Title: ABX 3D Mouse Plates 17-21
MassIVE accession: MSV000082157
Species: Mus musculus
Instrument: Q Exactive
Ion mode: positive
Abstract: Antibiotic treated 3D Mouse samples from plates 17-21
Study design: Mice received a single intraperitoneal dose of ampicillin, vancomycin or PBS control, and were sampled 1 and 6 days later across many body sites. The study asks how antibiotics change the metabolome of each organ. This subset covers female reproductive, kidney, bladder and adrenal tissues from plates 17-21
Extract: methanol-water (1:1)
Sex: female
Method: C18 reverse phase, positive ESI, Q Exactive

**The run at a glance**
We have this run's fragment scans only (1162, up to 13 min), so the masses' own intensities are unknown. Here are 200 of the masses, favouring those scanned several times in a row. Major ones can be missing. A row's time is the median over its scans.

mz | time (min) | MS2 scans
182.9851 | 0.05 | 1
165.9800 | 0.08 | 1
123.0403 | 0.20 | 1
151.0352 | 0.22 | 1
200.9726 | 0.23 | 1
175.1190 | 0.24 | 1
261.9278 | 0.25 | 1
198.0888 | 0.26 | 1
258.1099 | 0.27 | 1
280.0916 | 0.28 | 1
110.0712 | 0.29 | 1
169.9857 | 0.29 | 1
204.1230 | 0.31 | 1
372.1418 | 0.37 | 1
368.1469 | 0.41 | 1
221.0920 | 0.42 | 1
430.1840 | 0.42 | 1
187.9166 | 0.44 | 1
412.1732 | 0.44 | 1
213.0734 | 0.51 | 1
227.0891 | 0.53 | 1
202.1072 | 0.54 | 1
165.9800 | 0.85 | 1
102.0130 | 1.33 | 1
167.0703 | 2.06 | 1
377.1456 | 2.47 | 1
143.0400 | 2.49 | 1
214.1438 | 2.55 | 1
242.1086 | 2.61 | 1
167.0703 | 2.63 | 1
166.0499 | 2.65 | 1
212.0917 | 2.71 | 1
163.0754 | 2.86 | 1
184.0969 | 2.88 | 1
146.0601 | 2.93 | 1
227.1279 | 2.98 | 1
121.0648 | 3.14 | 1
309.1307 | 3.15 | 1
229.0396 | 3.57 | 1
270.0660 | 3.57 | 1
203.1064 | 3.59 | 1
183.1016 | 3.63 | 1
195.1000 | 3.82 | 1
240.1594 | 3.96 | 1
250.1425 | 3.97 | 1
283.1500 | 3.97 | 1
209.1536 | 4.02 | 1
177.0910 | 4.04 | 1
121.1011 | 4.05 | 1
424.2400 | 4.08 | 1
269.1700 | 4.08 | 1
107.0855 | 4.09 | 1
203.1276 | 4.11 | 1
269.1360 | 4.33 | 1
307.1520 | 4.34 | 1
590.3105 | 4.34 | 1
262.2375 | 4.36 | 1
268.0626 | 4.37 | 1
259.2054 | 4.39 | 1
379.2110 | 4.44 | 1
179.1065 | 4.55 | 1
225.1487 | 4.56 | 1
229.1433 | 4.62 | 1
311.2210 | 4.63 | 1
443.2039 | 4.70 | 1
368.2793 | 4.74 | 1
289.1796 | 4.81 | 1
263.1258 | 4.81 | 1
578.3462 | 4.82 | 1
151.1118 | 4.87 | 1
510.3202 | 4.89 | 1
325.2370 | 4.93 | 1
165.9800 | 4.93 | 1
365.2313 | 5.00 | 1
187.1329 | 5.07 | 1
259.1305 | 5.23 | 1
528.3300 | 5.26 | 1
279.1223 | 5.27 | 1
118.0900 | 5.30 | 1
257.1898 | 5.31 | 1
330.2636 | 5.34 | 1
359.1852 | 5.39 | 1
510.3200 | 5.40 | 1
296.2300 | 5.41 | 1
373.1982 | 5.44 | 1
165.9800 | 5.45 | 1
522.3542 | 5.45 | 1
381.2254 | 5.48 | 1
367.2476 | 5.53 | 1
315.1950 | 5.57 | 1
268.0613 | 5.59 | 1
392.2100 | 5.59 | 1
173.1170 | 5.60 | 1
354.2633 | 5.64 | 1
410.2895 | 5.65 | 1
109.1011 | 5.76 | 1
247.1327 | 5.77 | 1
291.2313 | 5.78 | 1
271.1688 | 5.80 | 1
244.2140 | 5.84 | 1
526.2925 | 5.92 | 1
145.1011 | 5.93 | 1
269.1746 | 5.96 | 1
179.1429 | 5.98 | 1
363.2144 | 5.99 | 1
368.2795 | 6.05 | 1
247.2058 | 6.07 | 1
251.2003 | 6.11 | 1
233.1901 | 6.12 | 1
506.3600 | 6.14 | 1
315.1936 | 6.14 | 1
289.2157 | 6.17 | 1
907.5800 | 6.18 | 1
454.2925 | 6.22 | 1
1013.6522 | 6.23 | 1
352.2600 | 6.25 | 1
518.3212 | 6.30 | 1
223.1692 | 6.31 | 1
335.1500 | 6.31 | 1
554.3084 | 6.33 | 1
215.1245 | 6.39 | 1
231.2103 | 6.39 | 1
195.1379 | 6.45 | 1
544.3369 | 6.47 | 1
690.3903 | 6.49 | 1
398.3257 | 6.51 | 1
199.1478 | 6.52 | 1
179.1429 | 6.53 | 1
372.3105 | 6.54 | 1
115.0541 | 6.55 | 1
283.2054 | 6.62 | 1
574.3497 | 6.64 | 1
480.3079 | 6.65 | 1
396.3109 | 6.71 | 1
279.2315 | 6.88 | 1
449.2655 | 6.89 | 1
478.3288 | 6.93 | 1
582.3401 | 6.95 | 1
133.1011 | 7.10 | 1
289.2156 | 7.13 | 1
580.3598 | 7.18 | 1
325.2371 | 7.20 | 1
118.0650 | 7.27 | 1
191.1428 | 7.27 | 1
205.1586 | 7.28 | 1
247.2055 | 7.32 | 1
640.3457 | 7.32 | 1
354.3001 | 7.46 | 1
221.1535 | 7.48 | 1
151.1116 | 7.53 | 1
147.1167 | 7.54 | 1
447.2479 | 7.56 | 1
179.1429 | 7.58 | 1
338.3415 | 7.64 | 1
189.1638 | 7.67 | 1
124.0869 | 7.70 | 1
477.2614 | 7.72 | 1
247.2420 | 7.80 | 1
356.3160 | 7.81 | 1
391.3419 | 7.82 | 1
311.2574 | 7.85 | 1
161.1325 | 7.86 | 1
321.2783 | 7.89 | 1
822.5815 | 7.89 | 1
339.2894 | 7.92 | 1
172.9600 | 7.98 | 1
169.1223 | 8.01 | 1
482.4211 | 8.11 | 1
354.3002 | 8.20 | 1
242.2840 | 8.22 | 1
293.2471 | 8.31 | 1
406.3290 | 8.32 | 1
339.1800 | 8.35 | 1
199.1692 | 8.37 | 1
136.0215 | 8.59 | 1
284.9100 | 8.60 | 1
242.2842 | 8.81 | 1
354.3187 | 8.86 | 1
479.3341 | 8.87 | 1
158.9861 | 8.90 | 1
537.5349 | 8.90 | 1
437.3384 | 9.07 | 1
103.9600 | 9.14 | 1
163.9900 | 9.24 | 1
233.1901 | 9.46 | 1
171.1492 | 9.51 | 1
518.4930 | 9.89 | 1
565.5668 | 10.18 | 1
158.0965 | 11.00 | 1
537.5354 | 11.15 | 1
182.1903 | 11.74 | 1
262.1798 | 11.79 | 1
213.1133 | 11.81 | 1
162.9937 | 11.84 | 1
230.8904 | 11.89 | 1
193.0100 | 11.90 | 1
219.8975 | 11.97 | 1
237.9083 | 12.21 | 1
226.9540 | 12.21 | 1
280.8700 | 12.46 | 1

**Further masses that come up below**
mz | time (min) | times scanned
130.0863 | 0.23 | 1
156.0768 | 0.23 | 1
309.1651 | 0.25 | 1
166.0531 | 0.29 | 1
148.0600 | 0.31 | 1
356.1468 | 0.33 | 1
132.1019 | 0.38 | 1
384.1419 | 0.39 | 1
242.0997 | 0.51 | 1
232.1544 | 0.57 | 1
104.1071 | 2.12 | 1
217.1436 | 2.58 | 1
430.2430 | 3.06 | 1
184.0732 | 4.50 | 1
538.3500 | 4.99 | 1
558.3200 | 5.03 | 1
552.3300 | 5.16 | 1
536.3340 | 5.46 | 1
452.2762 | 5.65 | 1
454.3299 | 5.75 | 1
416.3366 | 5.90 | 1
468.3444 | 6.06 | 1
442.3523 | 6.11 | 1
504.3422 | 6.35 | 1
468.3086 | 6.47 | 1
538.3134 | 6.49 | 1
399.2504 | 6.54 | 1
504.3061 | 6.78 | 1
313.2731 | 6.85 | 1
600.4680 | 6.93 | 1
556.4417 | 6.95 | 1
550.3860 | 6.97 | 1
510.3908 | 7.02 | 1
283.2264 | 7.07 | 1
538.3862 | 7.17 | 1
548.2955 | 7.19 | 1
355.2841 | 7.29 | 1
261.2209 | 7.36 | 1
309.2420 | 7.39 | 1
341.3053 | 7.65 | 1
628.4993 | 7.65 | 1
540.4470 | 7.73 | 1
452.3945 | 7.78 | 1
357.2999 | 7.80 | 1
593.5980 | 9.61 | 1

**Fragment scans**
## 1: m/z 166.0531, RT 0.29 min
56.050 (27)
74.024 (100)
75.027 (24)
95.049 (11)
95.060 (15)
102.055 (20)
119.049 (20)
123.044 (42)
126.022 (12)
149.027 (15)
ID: Likely Methionine sulfoxide, C[S+]([O-])CCC(N)C(=O)O (C5H11NO3S, [M+H]+). Estimated probability 0.74. Class: Carboxylic acids and derivatives.
Structure candidates for C5H11NO3S [M+H]+, most likely first:
  0.74 Methionine sulfoxide, C[S+]([O-])CCC(N)C(=O)O
  0.26 not listed
Assigned peaks:
  149.027 C5H9O3S+
  126.022 C2H8NO3S+
  102.055 C4H8NO2+ (piece *CCC(N)C(=O)O)
  74.024 C2H4NO2+
  56.050 C3H6N+

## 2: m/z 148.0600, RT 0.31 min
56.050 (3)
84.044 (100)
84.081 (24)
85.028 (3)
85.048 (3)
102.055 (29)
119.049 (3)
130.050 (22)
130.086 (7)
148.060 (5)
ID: Neutral formula C5H9NO4 ([M+H]+); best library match glutamic acid, SMILES NC(CCC(=O)O)C(=O)O. Compound class: Carboxylic acids and derivatives.
Assigned peaks:
  148.060 C5H10NO4+ precursor
  130.050 C5H8NO3+
  102.055 C4H8NO2+
  85.028 C4H5O2+
  84.044 C4H6NO+
  56.050 C3H6N+

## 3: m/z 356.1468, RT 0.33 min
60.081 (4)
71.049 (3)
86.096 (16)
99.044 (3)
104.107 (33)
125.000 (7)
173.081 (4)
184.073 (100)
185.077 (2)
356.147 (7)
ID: A weak lead: LPC 5:1;O, C13H26NO8P, [M+H]+. Estimated probability 0.90.
Assigned peaks:
  356.147 C13H27NO8P+ precursor
  184.073 C5H15NO4P+
  125.000 C2H6O4P+
  104.107 C5H14NO+
  86.096 C5H12N+

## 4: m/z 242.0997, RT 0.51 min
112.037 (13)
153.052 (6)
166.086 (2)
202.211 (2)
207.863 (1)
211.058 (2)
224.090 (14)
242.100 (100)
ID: Likely pantothenic acid, CC(C)(CO)C(O)C(=O)NCCC(=O)O (C9H17NO5, [M+Na]+). Estimated probability 0.84.
Structure candidates for C9H17NO5 [M+Na]+, most likely first:
  0.84 pantothenic acid, CC(C)(CO)C(O)C(=O)NCCC(=O)O
  0.16 not listed
Assigned peaks:
  242.100 C9H17NNaO5+ precursor
  224.090 C9H15NNaO4+
  211.058 C8H12NaO5+
  166.086 C9H12NO2+
  153.052 C6H10NaO3+
  112.037 C3H7NNaO2+

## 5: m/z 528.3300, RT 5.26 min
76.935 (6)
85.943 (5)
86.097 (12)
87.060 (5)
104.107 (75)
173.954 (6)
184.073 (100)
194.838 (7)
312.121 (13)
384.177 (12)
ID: A weak lead: LPC 16:0;O2, C24H50NO9P, [M+H]+. Estimated probability 0.84.
Assigned peaks:
  384.177 C15H31NO8P+
  312.121 C11H23NO7P+
  184.073 C5H15NO4P+
  104.107 C5H14NO+
  86.097 C5H12N+

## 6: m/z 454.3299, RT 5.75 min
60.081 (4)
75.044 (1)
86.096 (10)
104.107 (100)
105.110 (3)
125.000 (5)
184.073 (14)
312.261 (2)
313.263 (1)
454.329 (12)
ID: Likely the lipid LPC O-14:0 (C22H48NO6P, [M+H]+). Estimated probability 0.80.
Assigned peaks:
  454.329 C22H49NO6P+ precursor
  184.073 C5H15NO4P+
  125.000 C2H6O4P+
  104.107 C5H14NO+
  86.096 C5H12N+

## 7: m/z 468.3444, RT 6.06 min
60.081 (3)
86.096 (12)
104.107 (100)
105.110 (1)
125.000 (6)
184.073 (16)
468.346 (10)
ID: Likely the lipid LPC O-15:0 (C23H50NO6P, [M+H]+). Estimated probability 0.84.
Assigned peaks:
  468.346 C23H51NO6P+ precursor
  184.073 C5H15NO4P+
  125.000 C2H6O4P+
  104.107 C5H14NO+
  86.096 C5H12N+

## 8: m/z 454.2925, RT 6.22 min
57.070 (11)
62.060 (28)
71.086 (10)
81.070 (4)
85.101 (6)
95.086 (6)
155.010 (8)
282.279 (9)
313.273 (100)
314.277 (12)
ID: [M+H]+ of LPE 16:0, C21H44NO7P (rule-based lipid annotation).
Assigned peaks:
  313.273 C19H37O3+
  282.279 C18H36NO+
  155.010 C3H8O5P+
  95.086 C7H11+
  85.101 C6H13+
  81.070 C6H9+
  71.086 C5H11+
  62.060 C2H8NO+
  57.070 C4H9+

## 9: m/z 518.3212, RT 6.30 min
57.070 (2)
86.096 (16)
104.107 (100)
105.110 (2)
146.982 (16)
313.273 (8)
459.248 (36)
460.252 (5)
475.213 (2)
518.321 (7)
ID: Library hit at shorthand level: LPC 16:0 | C24H50NO7P | [M+Na]+. Compound class: lysophosphatidylcholine.
Assigned peaks:
  518.321 C24H50NNaO7P+ precursor
  459.248 C21H41NaO7P+
  313.273 C19H37O3+
  146.982 C2H5NaO4P+
  104.107 C5H14NO+
  86.096 C5H12N+
  57.070 C4H9+

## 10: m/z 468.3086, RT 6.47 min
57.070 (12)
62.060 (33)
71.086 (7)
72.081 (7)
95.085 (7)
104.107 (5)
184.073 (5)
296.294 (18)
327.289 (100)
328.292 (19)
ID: Lipid: LPE 17:0 (C22H46NO7P, [M+H]+).
Assigned peaks:
  327.289 C20H39O3+
  296.294 C19H38NO+
  95.085 C7H11+
  72.081 C4H10N+
  71.086 C5H11+
  62.060 C2H8NO+
  57.070 C4H9+

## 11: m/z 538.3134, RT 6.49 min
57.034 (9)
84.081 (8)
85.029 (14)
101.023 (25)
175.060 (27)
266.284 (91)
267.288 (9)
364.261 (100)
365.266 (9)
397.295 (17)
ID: A weak lead: PE O-20:2;O2, C25H48NO9P, [M+H]+. Estimated probability 0.76.
Assigned peaks:
  397.295 C23H41O5+
  364.261 C18H39NO4P+
  266.284 C18H36N+
  175.060 C7H11O5+
  101.023 C4H5O3+
  85.029 C4H5O2+
  84.081 C5H10N+
  57.034 C3H5O+

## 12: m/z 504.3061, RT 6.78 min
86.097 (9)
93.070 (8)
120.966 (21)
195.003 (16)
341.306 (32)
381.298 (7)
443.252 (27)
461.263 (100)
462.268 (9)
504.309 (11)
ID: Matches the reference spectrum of LPE 18:0: C23H48NO7P, ion [M+Na]+. (lysophosphatidylethanolamine).
Assigned peaks:
  504.309 C23H48NNaO7P+ precursor
  461.263 C21H43NaO7P+
  443.252 C21H41NaO6P+
  381.298 C21H42NaO4+
  341.306 C21H41O3+
  195.003 C3H9NaO6P+

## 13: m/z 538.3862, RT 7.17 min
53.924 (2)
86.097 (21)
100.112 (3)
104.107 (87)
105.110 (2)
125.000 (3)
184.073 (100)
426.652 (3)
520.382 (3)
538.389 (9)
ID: [M+H]+ of LPC 19:0, C27H56NO7P (rule-based lipid annotation).
Assigned peaks:
  538.389 C27H57NO7P+ precursor
  184.073 C5H15NO4P+
  104.107 C5H14NO+
  86.097 C5H12N+

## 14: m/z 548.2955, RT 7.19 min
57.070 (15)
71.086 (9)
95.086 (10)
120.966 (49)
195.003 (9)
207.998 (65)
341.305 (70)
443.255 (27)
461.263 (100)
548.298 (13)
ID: A weak lead: LPS 18:0, C24H48NO9P, [M+Na]+. Estimated probability 0.52.
Assigned peaks:
  548.298 C24H48NNaO9P+ precursor
  461.263 C21H43NaO7P+
  443.255 C23H40O6P+
  341.305 C21H41O3+
  207.998 C3H8NNaO6P+
  195.003 C3H9NaO6P+
  95.086 C7H11+
  71.086 C5H11+
  57.070 C4H9+

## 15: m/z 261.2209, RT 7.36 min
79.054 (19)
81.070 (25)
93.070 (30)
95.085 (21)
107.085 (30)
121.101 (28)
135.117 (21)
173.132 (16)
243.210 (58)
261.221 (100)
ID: A weak lead: FA 18:3, C18H30O2, [M+H-H2O]+. Estimated probability 0.54.
Assigned peaks:
  261.221 C18H29O+ precursor
  243.210 C18H27+
  173.132 C13H17+
  135.117 C10H15+
  121.101 C9H13+
  107.085 C8H11+
  95.085 C7H11+
  93.070 C7H9+
  81.070 C6H9+
  79.054 C6H7+

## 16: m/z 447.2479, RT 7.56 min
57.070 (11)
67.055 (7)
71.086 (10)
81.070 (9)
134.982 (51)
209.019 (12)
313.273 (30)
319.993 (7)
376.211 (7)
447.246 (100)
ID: Tentatively CCCCCCCCCCCCCCCC(=O)OCC(O)COP(=O)(O)OC or a related isomer (C20H41O7P, [M+Na]+). Estimated probability 0.55. Class: Glycerophospholipids.
Assigned peaks:
  447.246 C20H41NaO7P+ precursor
  313.273 C19H37O3+
  209.019 C4H11NaO6P+
  134.982 CH5NaO4P+
  81.070 C6H9+
  71.086 C5H11+
  67.055 C5H7+
  57.070 C4H9+

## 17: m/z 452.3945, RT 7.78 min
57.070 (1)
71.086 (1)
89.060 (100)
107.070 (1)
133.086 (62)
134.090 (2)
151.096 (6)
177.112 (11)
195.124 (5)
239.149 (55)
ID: [M+NH4]+ of C24H50O6; probably CCCCCCCCCCCCCCOCCOCCOCCOCCOCCO or a near isomer. Estimated probability 0.75. Class: Organooxygen compounds.
Assigned peaks:
  239.149 C10H23O6+
  195.124 C8H19O5+
  151.096 C6H15O4+

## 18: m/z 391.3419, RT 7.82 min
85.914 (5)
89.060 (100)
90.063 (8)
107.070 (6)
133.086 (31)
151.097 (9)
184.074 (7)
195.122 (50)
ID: [M+H]+ of C22H46O5; probably 2-[2-[2-(2-tetradecoxyethoxy)ethoxy]ethoxy]ethanol, CCCCCCCCCCCCCCOCCOCCOCCOCCO or a near isomer. Estimated probability 0.72. Class: Organooxygen compounds.
Assigned peaks:
  195.122 C8H19O5+
  151.097 C6H15O4+
  107.070 C4H11O3+

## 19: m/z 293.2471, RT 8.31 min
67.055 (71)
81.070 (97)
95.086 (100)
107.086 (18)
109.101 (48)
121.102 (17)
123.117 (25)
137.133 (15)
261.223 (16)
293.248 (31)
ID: A weak lead: FA 18:3 methyl ester, C19H32O2, [M+H]+. Estimated probability 0.59.
Assigned peaks:
  293.248 C19H33O2+ precursor
  137.133 C10H17+
  123.117 C9H15+
  121.102 C9H13+
  109.101 C8H13+
  107.086 C8H11+
  95.086 C7H11+
  81.070 C6H9+
  67.055 C5H7+

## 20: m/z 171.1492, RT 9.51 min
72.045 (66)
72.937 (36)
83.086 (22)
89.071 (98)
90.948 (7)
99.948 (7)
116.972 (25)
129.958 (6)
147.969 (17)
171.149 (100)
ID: Tentatively 3-Cyclohexyl-1,1-dimethylurea, CN(C)C(=O)NC1CCCCC1 (C9H18N2O, [M+H]+). Estimated probability 0.58.
Structure candidates for C9H18N2O [M+H]+, most likely first:
  0.58 3-Cyclohexyl-1,1-dimethylurea, CN(C)C(=O)NC1CCCCC1
  0.42 not listed
Assigned peaks:
  171.149 C9H19N2O+ precursor
  89.071 C3H9N2O+
  83.086 C6H11+
  72.045 C3H6NO+

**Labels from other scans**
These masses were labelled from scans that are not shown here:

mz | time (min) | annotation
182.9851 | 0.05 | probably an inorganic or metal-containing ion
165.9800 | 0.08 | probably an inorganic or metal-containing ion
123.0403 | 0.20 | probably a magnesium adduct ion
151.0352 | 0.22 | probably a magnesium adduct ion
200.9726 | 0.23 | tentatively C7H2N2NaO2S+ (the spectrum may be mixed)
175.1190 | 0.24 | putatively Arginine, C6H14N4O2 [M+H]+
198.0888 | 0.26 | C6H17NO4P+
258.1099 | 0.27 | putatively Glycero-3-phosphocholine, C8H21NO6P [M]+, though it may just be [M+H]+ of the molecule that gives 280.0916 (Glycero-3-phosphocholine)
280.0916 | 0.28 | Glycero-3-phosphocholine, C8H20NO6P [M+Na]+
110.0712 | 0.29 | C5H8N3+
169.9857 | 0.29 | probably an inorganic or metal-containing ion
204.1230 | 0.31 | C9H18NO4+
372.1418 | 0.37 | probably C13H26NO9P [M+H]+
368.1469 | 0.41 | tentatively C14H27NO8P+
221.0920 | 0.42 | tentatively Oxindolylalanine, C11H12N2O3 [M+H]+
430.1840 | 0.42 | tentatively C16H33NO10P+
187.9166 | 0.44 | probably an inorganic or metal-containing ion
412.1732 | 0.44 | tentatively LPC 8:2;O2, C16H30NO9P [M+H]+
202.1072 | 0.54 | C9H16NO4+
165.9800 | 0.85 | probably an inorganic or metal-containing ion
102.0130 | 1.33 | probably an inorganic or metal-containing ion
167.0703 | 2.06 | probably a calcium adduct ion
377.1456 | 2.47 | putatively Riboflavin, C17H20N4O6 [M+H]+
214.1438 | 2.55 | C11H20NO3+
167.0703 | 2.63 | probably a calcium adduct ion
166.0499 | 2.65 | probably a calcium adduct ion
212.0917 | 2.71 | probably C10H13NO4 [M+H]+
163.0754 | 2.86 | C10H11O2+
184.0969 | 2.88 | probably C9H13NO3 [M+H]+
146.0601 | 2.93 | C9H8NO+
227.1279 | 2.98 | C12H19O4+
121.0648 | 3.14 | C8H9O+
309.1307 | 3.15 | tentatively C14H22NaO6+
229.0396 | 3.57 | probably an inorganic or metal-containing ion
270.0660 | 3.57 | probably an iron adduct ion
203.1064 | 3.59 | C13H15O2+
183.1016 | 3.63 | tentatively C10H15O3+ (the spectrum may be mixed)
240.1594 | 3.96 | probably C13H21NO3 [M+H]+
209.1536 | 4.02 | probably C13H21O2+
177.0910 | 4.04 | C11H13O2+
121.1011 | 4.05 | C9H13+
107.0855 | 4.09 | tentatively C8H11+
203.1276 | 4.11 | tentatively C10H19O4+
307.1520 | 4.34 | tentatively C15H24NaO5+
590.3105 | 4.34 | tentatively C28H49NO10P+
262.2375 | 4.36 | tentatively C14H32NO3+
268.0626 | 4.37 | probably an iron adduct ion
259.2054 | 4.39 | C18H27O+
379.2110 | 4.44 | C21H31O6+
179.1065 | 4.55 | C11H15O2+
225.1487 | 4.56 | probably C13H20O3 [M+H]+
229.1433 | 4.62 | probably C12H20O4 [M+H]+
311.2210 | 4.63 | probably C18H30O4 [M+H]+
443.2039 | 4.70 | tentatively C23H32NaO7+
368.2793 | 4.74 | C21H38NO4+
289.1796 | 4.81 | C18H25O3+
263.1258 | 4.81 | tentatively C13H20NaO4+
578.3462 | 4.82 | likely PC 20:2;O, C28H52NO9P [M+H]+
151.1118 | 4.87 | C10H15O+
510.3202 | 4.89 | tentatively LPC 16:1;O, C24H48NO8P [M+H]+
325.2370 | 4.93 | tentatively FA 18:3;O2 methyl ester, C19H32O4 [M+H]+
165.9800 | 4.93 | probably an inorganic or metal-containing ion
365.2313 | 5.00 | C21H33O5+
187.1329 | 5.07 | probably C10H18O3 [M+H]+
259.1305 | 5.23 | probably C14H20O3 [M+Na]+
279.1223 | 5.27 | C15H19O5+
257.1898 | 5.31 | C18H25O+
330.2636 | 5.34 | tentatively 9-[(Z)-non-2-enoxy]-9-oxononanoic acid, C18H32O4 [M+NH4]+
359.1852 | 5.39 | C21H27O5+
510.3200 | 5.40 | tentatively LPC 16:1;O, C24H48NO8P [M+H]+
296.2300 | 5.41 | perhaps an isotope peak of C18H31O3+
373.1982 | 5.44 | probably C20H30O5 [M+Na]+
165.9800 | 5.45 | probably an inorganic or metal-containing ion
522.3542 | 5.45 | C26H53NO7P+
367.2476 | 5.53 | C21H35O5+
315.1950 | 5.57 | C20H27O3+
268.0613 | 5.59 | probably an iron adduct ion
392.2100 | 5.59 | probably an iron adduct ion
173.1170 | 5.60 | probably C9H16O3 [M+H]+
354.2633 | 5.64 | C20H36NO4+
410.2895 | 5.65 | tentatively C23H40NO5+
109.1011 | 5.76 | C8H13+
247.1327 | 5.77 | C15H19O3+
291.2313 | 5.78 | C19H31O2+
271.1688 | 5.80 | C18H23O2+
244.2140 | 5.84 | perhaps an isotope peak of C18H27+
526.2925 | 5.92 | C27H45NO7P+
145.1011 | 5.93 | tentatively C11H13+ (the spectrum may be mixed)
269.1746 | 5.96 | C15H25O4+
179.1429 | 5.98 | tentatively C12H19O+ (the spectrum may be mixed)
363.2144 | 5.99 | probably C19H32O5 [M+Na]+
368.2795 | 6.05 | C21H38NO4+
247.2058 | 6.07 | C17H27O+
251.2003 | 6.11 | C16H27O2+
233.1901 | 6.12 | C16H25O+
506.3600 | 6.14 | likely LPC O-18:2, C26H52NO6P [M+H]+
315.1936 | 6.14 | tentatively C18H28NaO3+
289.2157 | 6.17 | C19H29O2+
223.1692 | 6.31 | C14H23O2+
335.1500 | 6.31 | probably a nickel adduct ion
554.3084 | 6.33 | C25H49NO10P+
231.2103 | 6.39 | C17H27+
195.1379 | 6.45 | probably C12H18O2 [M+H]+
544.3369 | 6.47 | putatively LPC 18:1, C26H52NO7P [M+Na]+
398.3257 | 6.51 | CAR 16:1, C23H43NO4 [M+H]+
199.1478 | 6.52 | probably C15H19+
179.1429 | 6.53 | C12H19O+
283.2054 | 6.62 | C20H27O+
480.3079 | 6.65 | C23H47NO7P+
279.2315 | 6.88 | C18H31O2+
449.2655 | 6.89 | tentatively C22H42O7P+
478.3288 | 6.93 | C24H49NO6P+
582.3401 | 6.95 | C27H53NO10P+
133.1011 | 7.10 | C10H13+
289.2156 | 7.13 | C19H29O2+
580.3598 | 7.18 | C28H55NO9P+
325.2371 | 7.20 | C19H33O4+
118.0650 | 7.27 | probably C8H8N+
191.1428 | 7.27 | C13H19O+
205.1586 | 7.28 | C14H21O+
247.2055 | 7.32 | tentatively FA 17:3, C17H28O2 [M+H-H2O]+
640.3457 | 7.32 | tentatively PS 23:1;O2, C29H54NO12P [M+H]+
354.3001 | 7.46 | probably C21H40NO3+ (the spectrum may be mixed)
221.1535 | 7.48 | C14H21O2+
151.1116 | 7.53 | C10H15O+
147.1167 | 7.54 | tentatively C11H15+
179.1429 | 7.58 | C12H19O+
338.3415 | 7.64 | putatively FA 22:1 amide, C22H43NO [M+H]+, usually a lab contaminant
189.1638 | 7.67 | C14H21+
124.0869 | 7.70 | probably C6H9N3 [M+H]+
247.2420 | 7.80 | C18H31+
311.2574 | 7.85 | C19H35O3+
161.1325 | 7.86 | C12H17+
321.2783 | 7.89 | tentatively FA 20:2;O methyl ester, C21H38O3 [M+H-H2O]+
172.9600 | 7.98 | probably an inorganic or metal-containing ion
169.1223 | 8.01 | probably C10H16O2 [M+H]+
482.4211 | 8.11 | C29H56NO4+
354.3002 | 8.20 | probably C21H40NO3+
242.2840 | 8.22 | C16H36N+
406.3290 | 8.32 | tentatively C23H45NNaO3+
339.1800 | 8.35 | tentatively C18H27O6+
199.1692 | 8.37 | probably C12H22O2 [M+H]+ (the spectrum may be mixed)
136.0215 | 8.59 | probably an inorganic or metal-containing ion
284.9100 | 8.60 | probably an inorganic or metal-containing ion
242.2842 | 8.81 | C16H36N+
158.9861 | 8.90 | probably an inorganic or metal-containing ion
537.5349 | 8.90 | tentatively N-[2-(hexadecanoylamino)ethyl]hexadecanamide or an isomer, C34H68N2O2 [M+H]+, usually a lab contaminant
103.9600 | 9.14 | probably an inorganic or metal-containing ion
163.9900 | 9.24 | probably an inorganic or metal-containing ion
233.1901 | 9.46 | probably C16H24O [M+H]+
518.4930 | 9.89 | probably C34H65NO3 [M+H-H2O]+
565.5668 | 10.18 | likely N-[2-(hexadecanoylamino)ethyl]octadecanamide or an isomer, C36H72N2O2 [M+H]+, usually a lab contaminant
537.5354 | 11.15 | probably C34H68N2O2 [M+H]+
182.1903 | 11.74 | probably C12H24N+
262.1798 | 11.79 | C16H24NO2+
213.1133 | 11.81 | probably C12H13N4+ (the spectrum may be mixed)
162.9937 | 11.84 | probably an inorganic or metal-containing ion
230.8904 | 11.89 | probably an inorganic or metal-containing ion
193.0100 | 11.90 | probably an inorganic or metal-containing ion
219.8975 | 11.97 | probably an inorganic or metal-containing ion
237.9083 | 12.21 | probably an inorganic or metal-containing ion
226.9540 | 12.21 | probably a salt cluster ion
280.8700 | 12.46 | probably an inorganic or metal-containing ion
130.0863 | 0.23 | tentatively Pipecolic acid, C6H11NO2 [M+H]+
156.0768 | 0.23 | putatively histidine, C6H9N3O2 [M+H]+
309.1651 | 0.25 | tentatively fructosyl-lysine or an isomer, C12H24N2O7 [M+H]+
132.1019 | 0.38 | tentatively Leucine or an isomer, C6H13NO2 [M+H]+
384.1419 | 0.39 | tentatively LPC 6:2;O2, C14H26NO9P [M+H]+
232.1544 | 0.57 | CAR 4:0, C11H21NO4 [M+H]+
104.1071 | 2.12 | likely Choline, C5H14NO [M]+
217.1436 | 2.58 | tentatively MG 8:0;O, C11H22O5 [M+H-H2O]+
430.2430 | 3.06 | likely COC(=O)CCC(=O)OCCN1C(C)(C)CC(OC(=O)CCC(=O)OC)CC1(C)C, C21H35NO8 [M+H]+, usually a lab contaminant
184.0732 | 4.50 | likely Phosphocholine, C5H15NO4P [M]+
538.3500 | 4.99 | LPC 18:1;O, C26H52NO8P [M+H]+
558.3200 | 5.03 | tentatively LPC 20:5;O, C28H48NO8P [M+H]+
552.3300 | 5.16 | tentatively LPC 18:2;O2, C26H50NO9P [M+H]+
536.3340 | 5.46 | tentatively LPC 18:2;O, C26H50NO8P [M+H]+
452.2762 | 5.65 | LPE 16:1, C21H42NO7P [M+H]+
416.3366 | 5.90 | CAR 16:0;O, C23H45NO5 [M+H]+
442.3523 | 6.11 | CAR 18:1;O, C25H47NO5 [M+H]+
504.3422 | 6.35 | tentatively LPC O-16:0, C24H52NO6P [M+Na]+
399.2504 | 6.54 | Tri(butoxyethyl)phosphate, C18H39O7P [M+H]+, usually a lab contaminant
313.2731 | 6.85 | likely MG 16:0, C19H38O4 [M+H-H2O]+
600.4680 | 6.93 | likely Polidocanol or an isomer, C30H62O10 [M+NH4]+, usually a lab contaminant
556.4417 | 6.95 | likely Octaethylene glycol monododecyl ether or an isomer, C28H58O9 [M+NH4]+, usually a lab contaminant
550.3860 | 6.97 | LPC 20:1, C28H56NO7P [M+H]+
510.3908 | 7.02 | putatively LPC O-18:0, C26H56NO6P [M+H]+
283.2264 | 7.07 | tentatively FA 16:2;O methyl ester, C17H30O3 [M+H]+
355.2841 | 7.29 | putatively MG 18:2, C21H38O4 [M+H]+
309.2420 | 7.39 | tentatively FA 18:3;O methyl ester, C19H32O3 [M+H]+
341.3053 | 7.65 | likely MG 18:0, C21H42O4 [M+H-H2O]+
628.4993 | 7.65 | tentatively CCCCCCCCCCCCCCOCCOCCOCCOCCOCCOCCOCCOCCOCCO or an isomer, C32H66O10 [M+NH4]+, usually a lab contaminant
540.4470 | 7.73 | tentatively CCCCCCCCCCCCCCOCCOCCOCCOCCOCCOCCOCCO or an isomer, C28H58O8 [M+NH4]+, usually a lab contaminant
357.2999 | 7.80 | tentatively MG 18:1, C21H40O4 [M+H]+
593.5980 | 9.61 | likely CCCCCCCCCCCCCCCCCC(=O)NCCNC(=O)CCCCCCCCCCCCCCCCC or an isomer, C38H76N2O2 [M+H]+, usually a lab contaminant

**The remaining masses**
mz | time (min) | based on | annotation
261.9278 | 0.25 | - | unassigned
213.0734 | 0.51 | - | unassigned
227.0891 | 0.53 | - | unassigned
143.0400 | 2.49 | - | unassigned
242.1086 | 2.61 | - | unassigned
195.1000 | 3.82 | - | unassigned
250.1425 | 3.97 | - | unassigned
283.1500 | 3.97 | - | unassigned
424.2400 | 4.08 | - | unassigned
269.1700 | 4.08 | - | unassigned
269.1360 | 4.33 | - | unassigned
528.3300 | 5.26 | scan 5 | tentatively LPC 16:0;O2, C24H50NO9P [M+H]+
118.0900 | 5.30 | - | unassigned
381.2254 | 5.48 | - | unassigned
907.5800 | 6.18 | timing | probably [2M+H]+ of the molecule that gives 454.2925 (LPE 16:0)
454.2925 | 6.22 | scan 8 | LPE 16:0, C21H44NO7P [M+H]+
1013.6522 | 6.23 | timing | probably [2M+Na]+ of the molecule that gives 518.3212 (putatively LPC 16:0)
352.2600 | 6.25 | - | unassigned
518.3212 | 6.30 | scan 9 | putatively LPC 16:0, C24H50NO7P [M+Na]+
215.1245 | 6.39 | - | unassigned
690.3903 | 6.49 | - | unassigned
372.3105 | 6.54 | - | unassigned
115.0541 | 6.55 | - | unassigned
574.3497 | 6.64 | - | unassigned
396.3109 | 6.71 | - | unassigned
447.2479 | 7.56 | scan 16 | tentatively CCCCCCCCCCCCCCCC(=O)OCC(O)COP(=O)(O)OC or an isomer, C20H41O7P [M+Na]+
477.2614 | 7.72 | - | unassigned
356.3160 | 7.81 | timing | probably [M+NH4]+ of the molecule that gives 321.2783 (tentatively FA 20:2;O methyl ester)
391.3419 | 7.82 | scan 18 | likely 2-[2-[2-(2-tetradecoxyethoxy)ethoxy]ethoxy]ethanol or an isomer, C22H46O5 [M+H]+, usually a lab contaminant
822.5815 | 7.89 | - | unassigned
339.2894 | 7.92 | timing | probably [M+H]+ of the molecule that gives 321.2783 (tentatively FA 20:2;O methyl ester)
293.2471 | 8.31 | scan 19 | tentatively FA 18:3 methyl ester, C19H32O2 [M+H]+
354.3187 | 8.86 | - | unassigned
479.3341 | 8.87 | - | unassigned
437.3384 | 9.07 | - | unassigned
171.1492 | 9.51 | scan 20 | tentatively 3-Cyclohexyl-1,1-dimethylurea, C9H18N2O [M+H]+
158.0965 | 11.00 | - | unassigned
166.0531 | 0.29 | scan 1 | likely Methionine sulfoxide, C5H11NO3S [M+H]+
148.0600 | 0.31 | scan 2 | putatively glutamic acid, C5H9NO4 [M+H]+
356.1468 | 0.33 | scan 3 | tentatively LPC 5:1;O, C13H26NO8P [M+H]+
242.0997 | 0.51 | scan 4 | likely pantothenic acid, C9H17NO5 [M+Na]+
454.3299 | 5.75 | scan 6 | likely LPC O-14:0, C22H48NO6P [M+H]+
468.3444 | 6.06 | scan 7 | likely LPC O-15:0, C23H50NO6P [M+H]+
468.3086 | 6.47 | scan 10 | LPE 17:0, C22H46NO7P [M+H]+
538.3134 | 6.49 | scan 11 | tentatively PE O-20:2;O2, C25H48NO9P [M+H]+
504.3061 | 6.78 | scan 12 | putatively LPE 18:0, C23H48NO7P [M+Na]+
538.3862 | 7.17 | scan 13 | LPC 19:0, C27H56NO7P [M+H]+
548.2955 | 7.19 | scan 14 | tentatively LPS 18:0, C24H48NO9P [M+Na]+
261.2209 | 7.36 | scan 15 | tentatively FA 18:3, C18H30O2 [M+H-H2O]+
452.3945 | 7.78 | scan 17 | likely CCCCCCCCCCCCCCOCCOCCOCCOCCOCCO or an isomer, C24H50O6 [M+NH4]+, usually a lab contaminant

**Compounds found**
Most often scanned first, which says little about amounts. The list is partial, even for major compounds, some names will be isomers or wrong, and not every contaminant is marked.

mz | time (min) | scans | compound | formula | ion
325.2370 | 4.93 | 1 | tentatively FA 18:3;O2 methyl ester | C19H32O4 | [M+H]+
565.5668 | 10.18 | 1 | likely N-[2-(hexadecanoylamino)ethyl]octadecanamide or an isomer, usually a lab contaminant | C36H72N2O2 | [M+H]+
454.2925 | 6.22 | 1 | LPE 16:0 | C21H44NO7P | [M+H]+
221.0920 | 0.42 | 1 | tentatively Oxindolylalanine | C11H12N2O3 | [M+H]+
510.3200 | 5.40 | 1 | tentatively LPC 16:1;O | C24H48NO8P | [M+H]+
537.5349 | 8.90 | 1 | tentatively N-[2-(hexadecanoylamino)ethyl]hexadecanamide or an isomer, usually a lab contaminant | C34H68N2O2 | [M+H]+
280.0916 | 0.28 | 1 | Glycero-3-phosphocholine | C8H20NO6P | [M+Na]+
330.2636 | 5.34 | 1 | tentatively 9-[(Z)-non-2-enoxy]-9-oxononanoic acid | C18H32O4 | [M+NH4]+
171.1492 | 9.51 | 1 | tentatively 3-Cyclohexyl-1,1-dimethylurea | C9H18N2O | [M+H]+
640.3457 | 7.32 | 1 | tentatively PS 23:1;O2 | C29H54NO12P | [M+H]+
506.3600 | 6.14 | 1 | likely LPC O-18:2 | C26H52NO6P | [M+H]+
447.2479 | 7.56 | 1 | tentatively CCCCCCCCCCCCCCCC(=O)OCC(O)COP(=O)(O)OC or an isomer | C20H41O7P | [M+Na]+
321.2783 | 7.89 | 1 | tentatively FA 20:2;O methyl ester | C21H38O3 | [M+H-H2O]+
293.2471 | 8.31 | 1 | tentatively FA 18:3 methyl ester | C19H32O2 | [M+H]+
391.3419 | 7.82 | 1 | likely 2-[2-[2-(2-tetradecoxyethoxy)ethoxy]ethoxy]ethanol or an isomer, usually a lab contaminant | C22H46O5 | [M+H]+
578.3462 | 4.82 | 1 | likely PC 20:2;O | C28H52NO9P | [M+H]+
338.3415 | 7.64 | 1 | putatively FA 22:1 amide, usually a lab contaminant | C22H43NO | [M+H]+
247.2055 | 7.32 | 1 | tentatively FA 17:3 | C17H28O2 | [M+H-H2O]+
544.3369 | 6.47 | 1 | putatively LPC 18:1 | C26H52NO7P | [M+Na]+
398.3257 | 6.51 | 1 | CAR 16:1 | C23H43NO4 | [M+H]+
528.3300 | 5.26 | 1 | tentatively LPC 16:0;O2 | C24H50NO9P | [M+H]+
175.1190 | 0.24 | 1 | putatively Arginine | C6H14N4O2 | [M+H]+
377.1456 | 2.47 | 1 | putatively Riboflavin | C17H20N4O6 | [M+H]+
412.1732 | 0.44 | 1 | tentatively LPC 8:2;O2 | C16H30NO9P | [M+H]+
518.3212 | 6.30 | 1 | putatively LPC 16:0 | C24H50NO7P | [M+Na]+
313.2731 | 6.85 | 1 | likely MG 16:0 | C19H38O4 | [M+H-H2O]+
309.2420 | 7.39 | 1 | tentatively FA 18:3;O methyl ester | C19H32O3 | [M+H]+
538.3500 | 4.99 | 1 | LPC 18:1;O | C26H52NO8P | [M+H]+
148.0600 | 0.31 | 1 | putatively glutamic acid | C5H9NO4 | [M+H]+
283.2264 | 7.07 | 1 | tentatively FA 16:2;O methyl ester | C17H30O3 | [M+H]+
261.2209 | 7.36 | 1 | tentatively FA 18:3 | C18H30O2 | [M+H-H2O]+
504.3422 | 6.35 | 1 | tentatively LPC O-16:0 | C24H52NO6P | [M+Na]+
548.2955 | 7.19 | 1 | tentatively LPS 18:0 | C24H48NO9P | [M+Na]+
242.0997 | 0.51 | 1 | likely pantothenic acid | C9H17NO5 | [M+Na]+
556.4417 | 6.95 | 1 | likely Octaethylene glycol monododecyl ether or an isomer, usually a lab contaminant | C28H58O9 | [M+NH4]+
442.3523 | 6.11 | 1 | CAR 18:1;O | C25H47NO5 | [M+H]+
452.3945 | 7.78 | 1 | likely CCCCCCCCCCCCCCOCCOCCOCCOCCOCCO or an isomer, usually a lab contaminant | C24H50O6 | [M+NH4]+
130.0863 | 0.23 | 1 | tentatively Pipecolic acid | C6H11NO2 | [M+H]+
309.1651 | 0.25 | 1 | tentatively fructosyl-lysine or an isomer | C12H24N2O7 | [M+H]+
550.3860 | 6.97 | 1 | LPC 20:1 | C28H56NO7P | [M+H]+
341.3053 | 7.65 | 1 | likely MG 18:0 | C21H42O4 | [M+H-H2O]+
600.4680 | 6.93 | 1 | likely Polidocanol or an isomer, usually a lab contaminant | C30H62O10 | [M+NH4]+
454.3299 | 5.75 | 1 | likely LPC O-14:0 | C22H48NO6P | [M+H]+
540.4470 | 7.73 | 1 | tentatively CCCCCCCCCCCCCCOCCOCCOCCOCCOCCOCCOCCO or an isomer, usually a lab contaminant | C28H58O8 | [M+NH4]+
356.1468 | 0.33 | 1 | tentatively LPC 5:1;O | C13H26NO8P | [M+H]+
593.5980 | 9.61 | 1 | likely CCCCCCCCCCCCCCCCCC(=O)NCCNC(=O)CCCCCCCCCCCCCCCCC or an isomer, usually a lab contaminant | C38H76N2O2 | [M+H]+
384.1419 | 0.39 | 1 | tentatively LPC 6:2;O2 | C14H26NO9P | [M+H]+
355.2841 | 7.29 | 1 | putatively MG 18:2 | C21H38O4 | [M+H]+
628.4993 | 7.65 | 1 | tentatively CCCCCCCCCCCCCCOCCOCCOCCOCCOCCOCCOCCOCCOCCO or an isomer, usually a lab contaminant | C32H66O10 | [M+NH4]+
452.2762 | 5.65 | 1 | LPE 16:1 | C21H42NO7P | [M+H]+
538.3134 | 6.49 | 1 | tentatively PE O-20:2;O2 | C25H48NO9P | [M+H]+
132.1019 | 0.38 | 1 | tentatively Leucine or an isomer | C6H13NO2 | [M+H]+
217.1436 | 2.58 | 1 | tentatively MG 8:0;O | C11H22O5 | [M+H-H2O]+
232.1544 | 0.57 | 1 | CAR 4:0 | C11H21NO4 | [M+H]+
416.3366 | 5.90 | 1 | CAR 16:0;O | C23H45NO5 | [M+H]+
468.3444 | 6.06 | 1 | likely LPC O-15:0 | C23H50NO6P | [M+H]+
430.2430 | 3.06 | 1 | likely COC(=O)CCC(=O)OCCN1C(C)(C)CC(OC(=O)CCC(=O)OC)CC1(C)C, usually a lab contaminant | C21H35NO8 | [M+H]+
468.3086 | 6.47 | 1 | LPE 17:0 | C22H46NO7P | [M+H]+
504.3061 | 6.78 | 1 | putatively LPE 18:0 | C23H48NO7P | [M+Na]+
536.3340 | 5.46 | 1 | tentatively LPC 18:2;O | C26H50NO8P | [M+H]+
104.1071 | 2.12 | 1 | likely Choline | C5H14NO | [M]+
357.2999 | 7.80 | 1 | tentatively MG 18:1 | C21H40O4 | [M+H]+
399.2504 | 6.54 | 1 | Tri(butoxyethyl)phosphate, usually a lab contaminant | C18H39O7P | [M+H]+
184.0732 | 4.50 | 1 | likely Phosphocholine | C5H15NO4P | [M]+
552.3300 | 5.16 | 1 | tentatively LPC 18:2;O2 | C26H50NO9P | [M+H]+
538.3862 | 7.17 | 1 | LPC 19:0 | C27H56NO7P | [M+H]+
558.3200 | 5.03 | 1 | tentatively LPC 20:5;O | C28H48NO8P | [M+H]+
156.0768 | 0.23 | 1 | putatively histidine | C6H9N3O2 | [M+H]+
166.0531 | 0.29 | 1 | likely Methionine sulfoxide | C5H11NO3S | [M+H]+
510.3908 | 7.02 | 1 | putatively LPC O-18:0 | C26H56NO6P | [M+H]+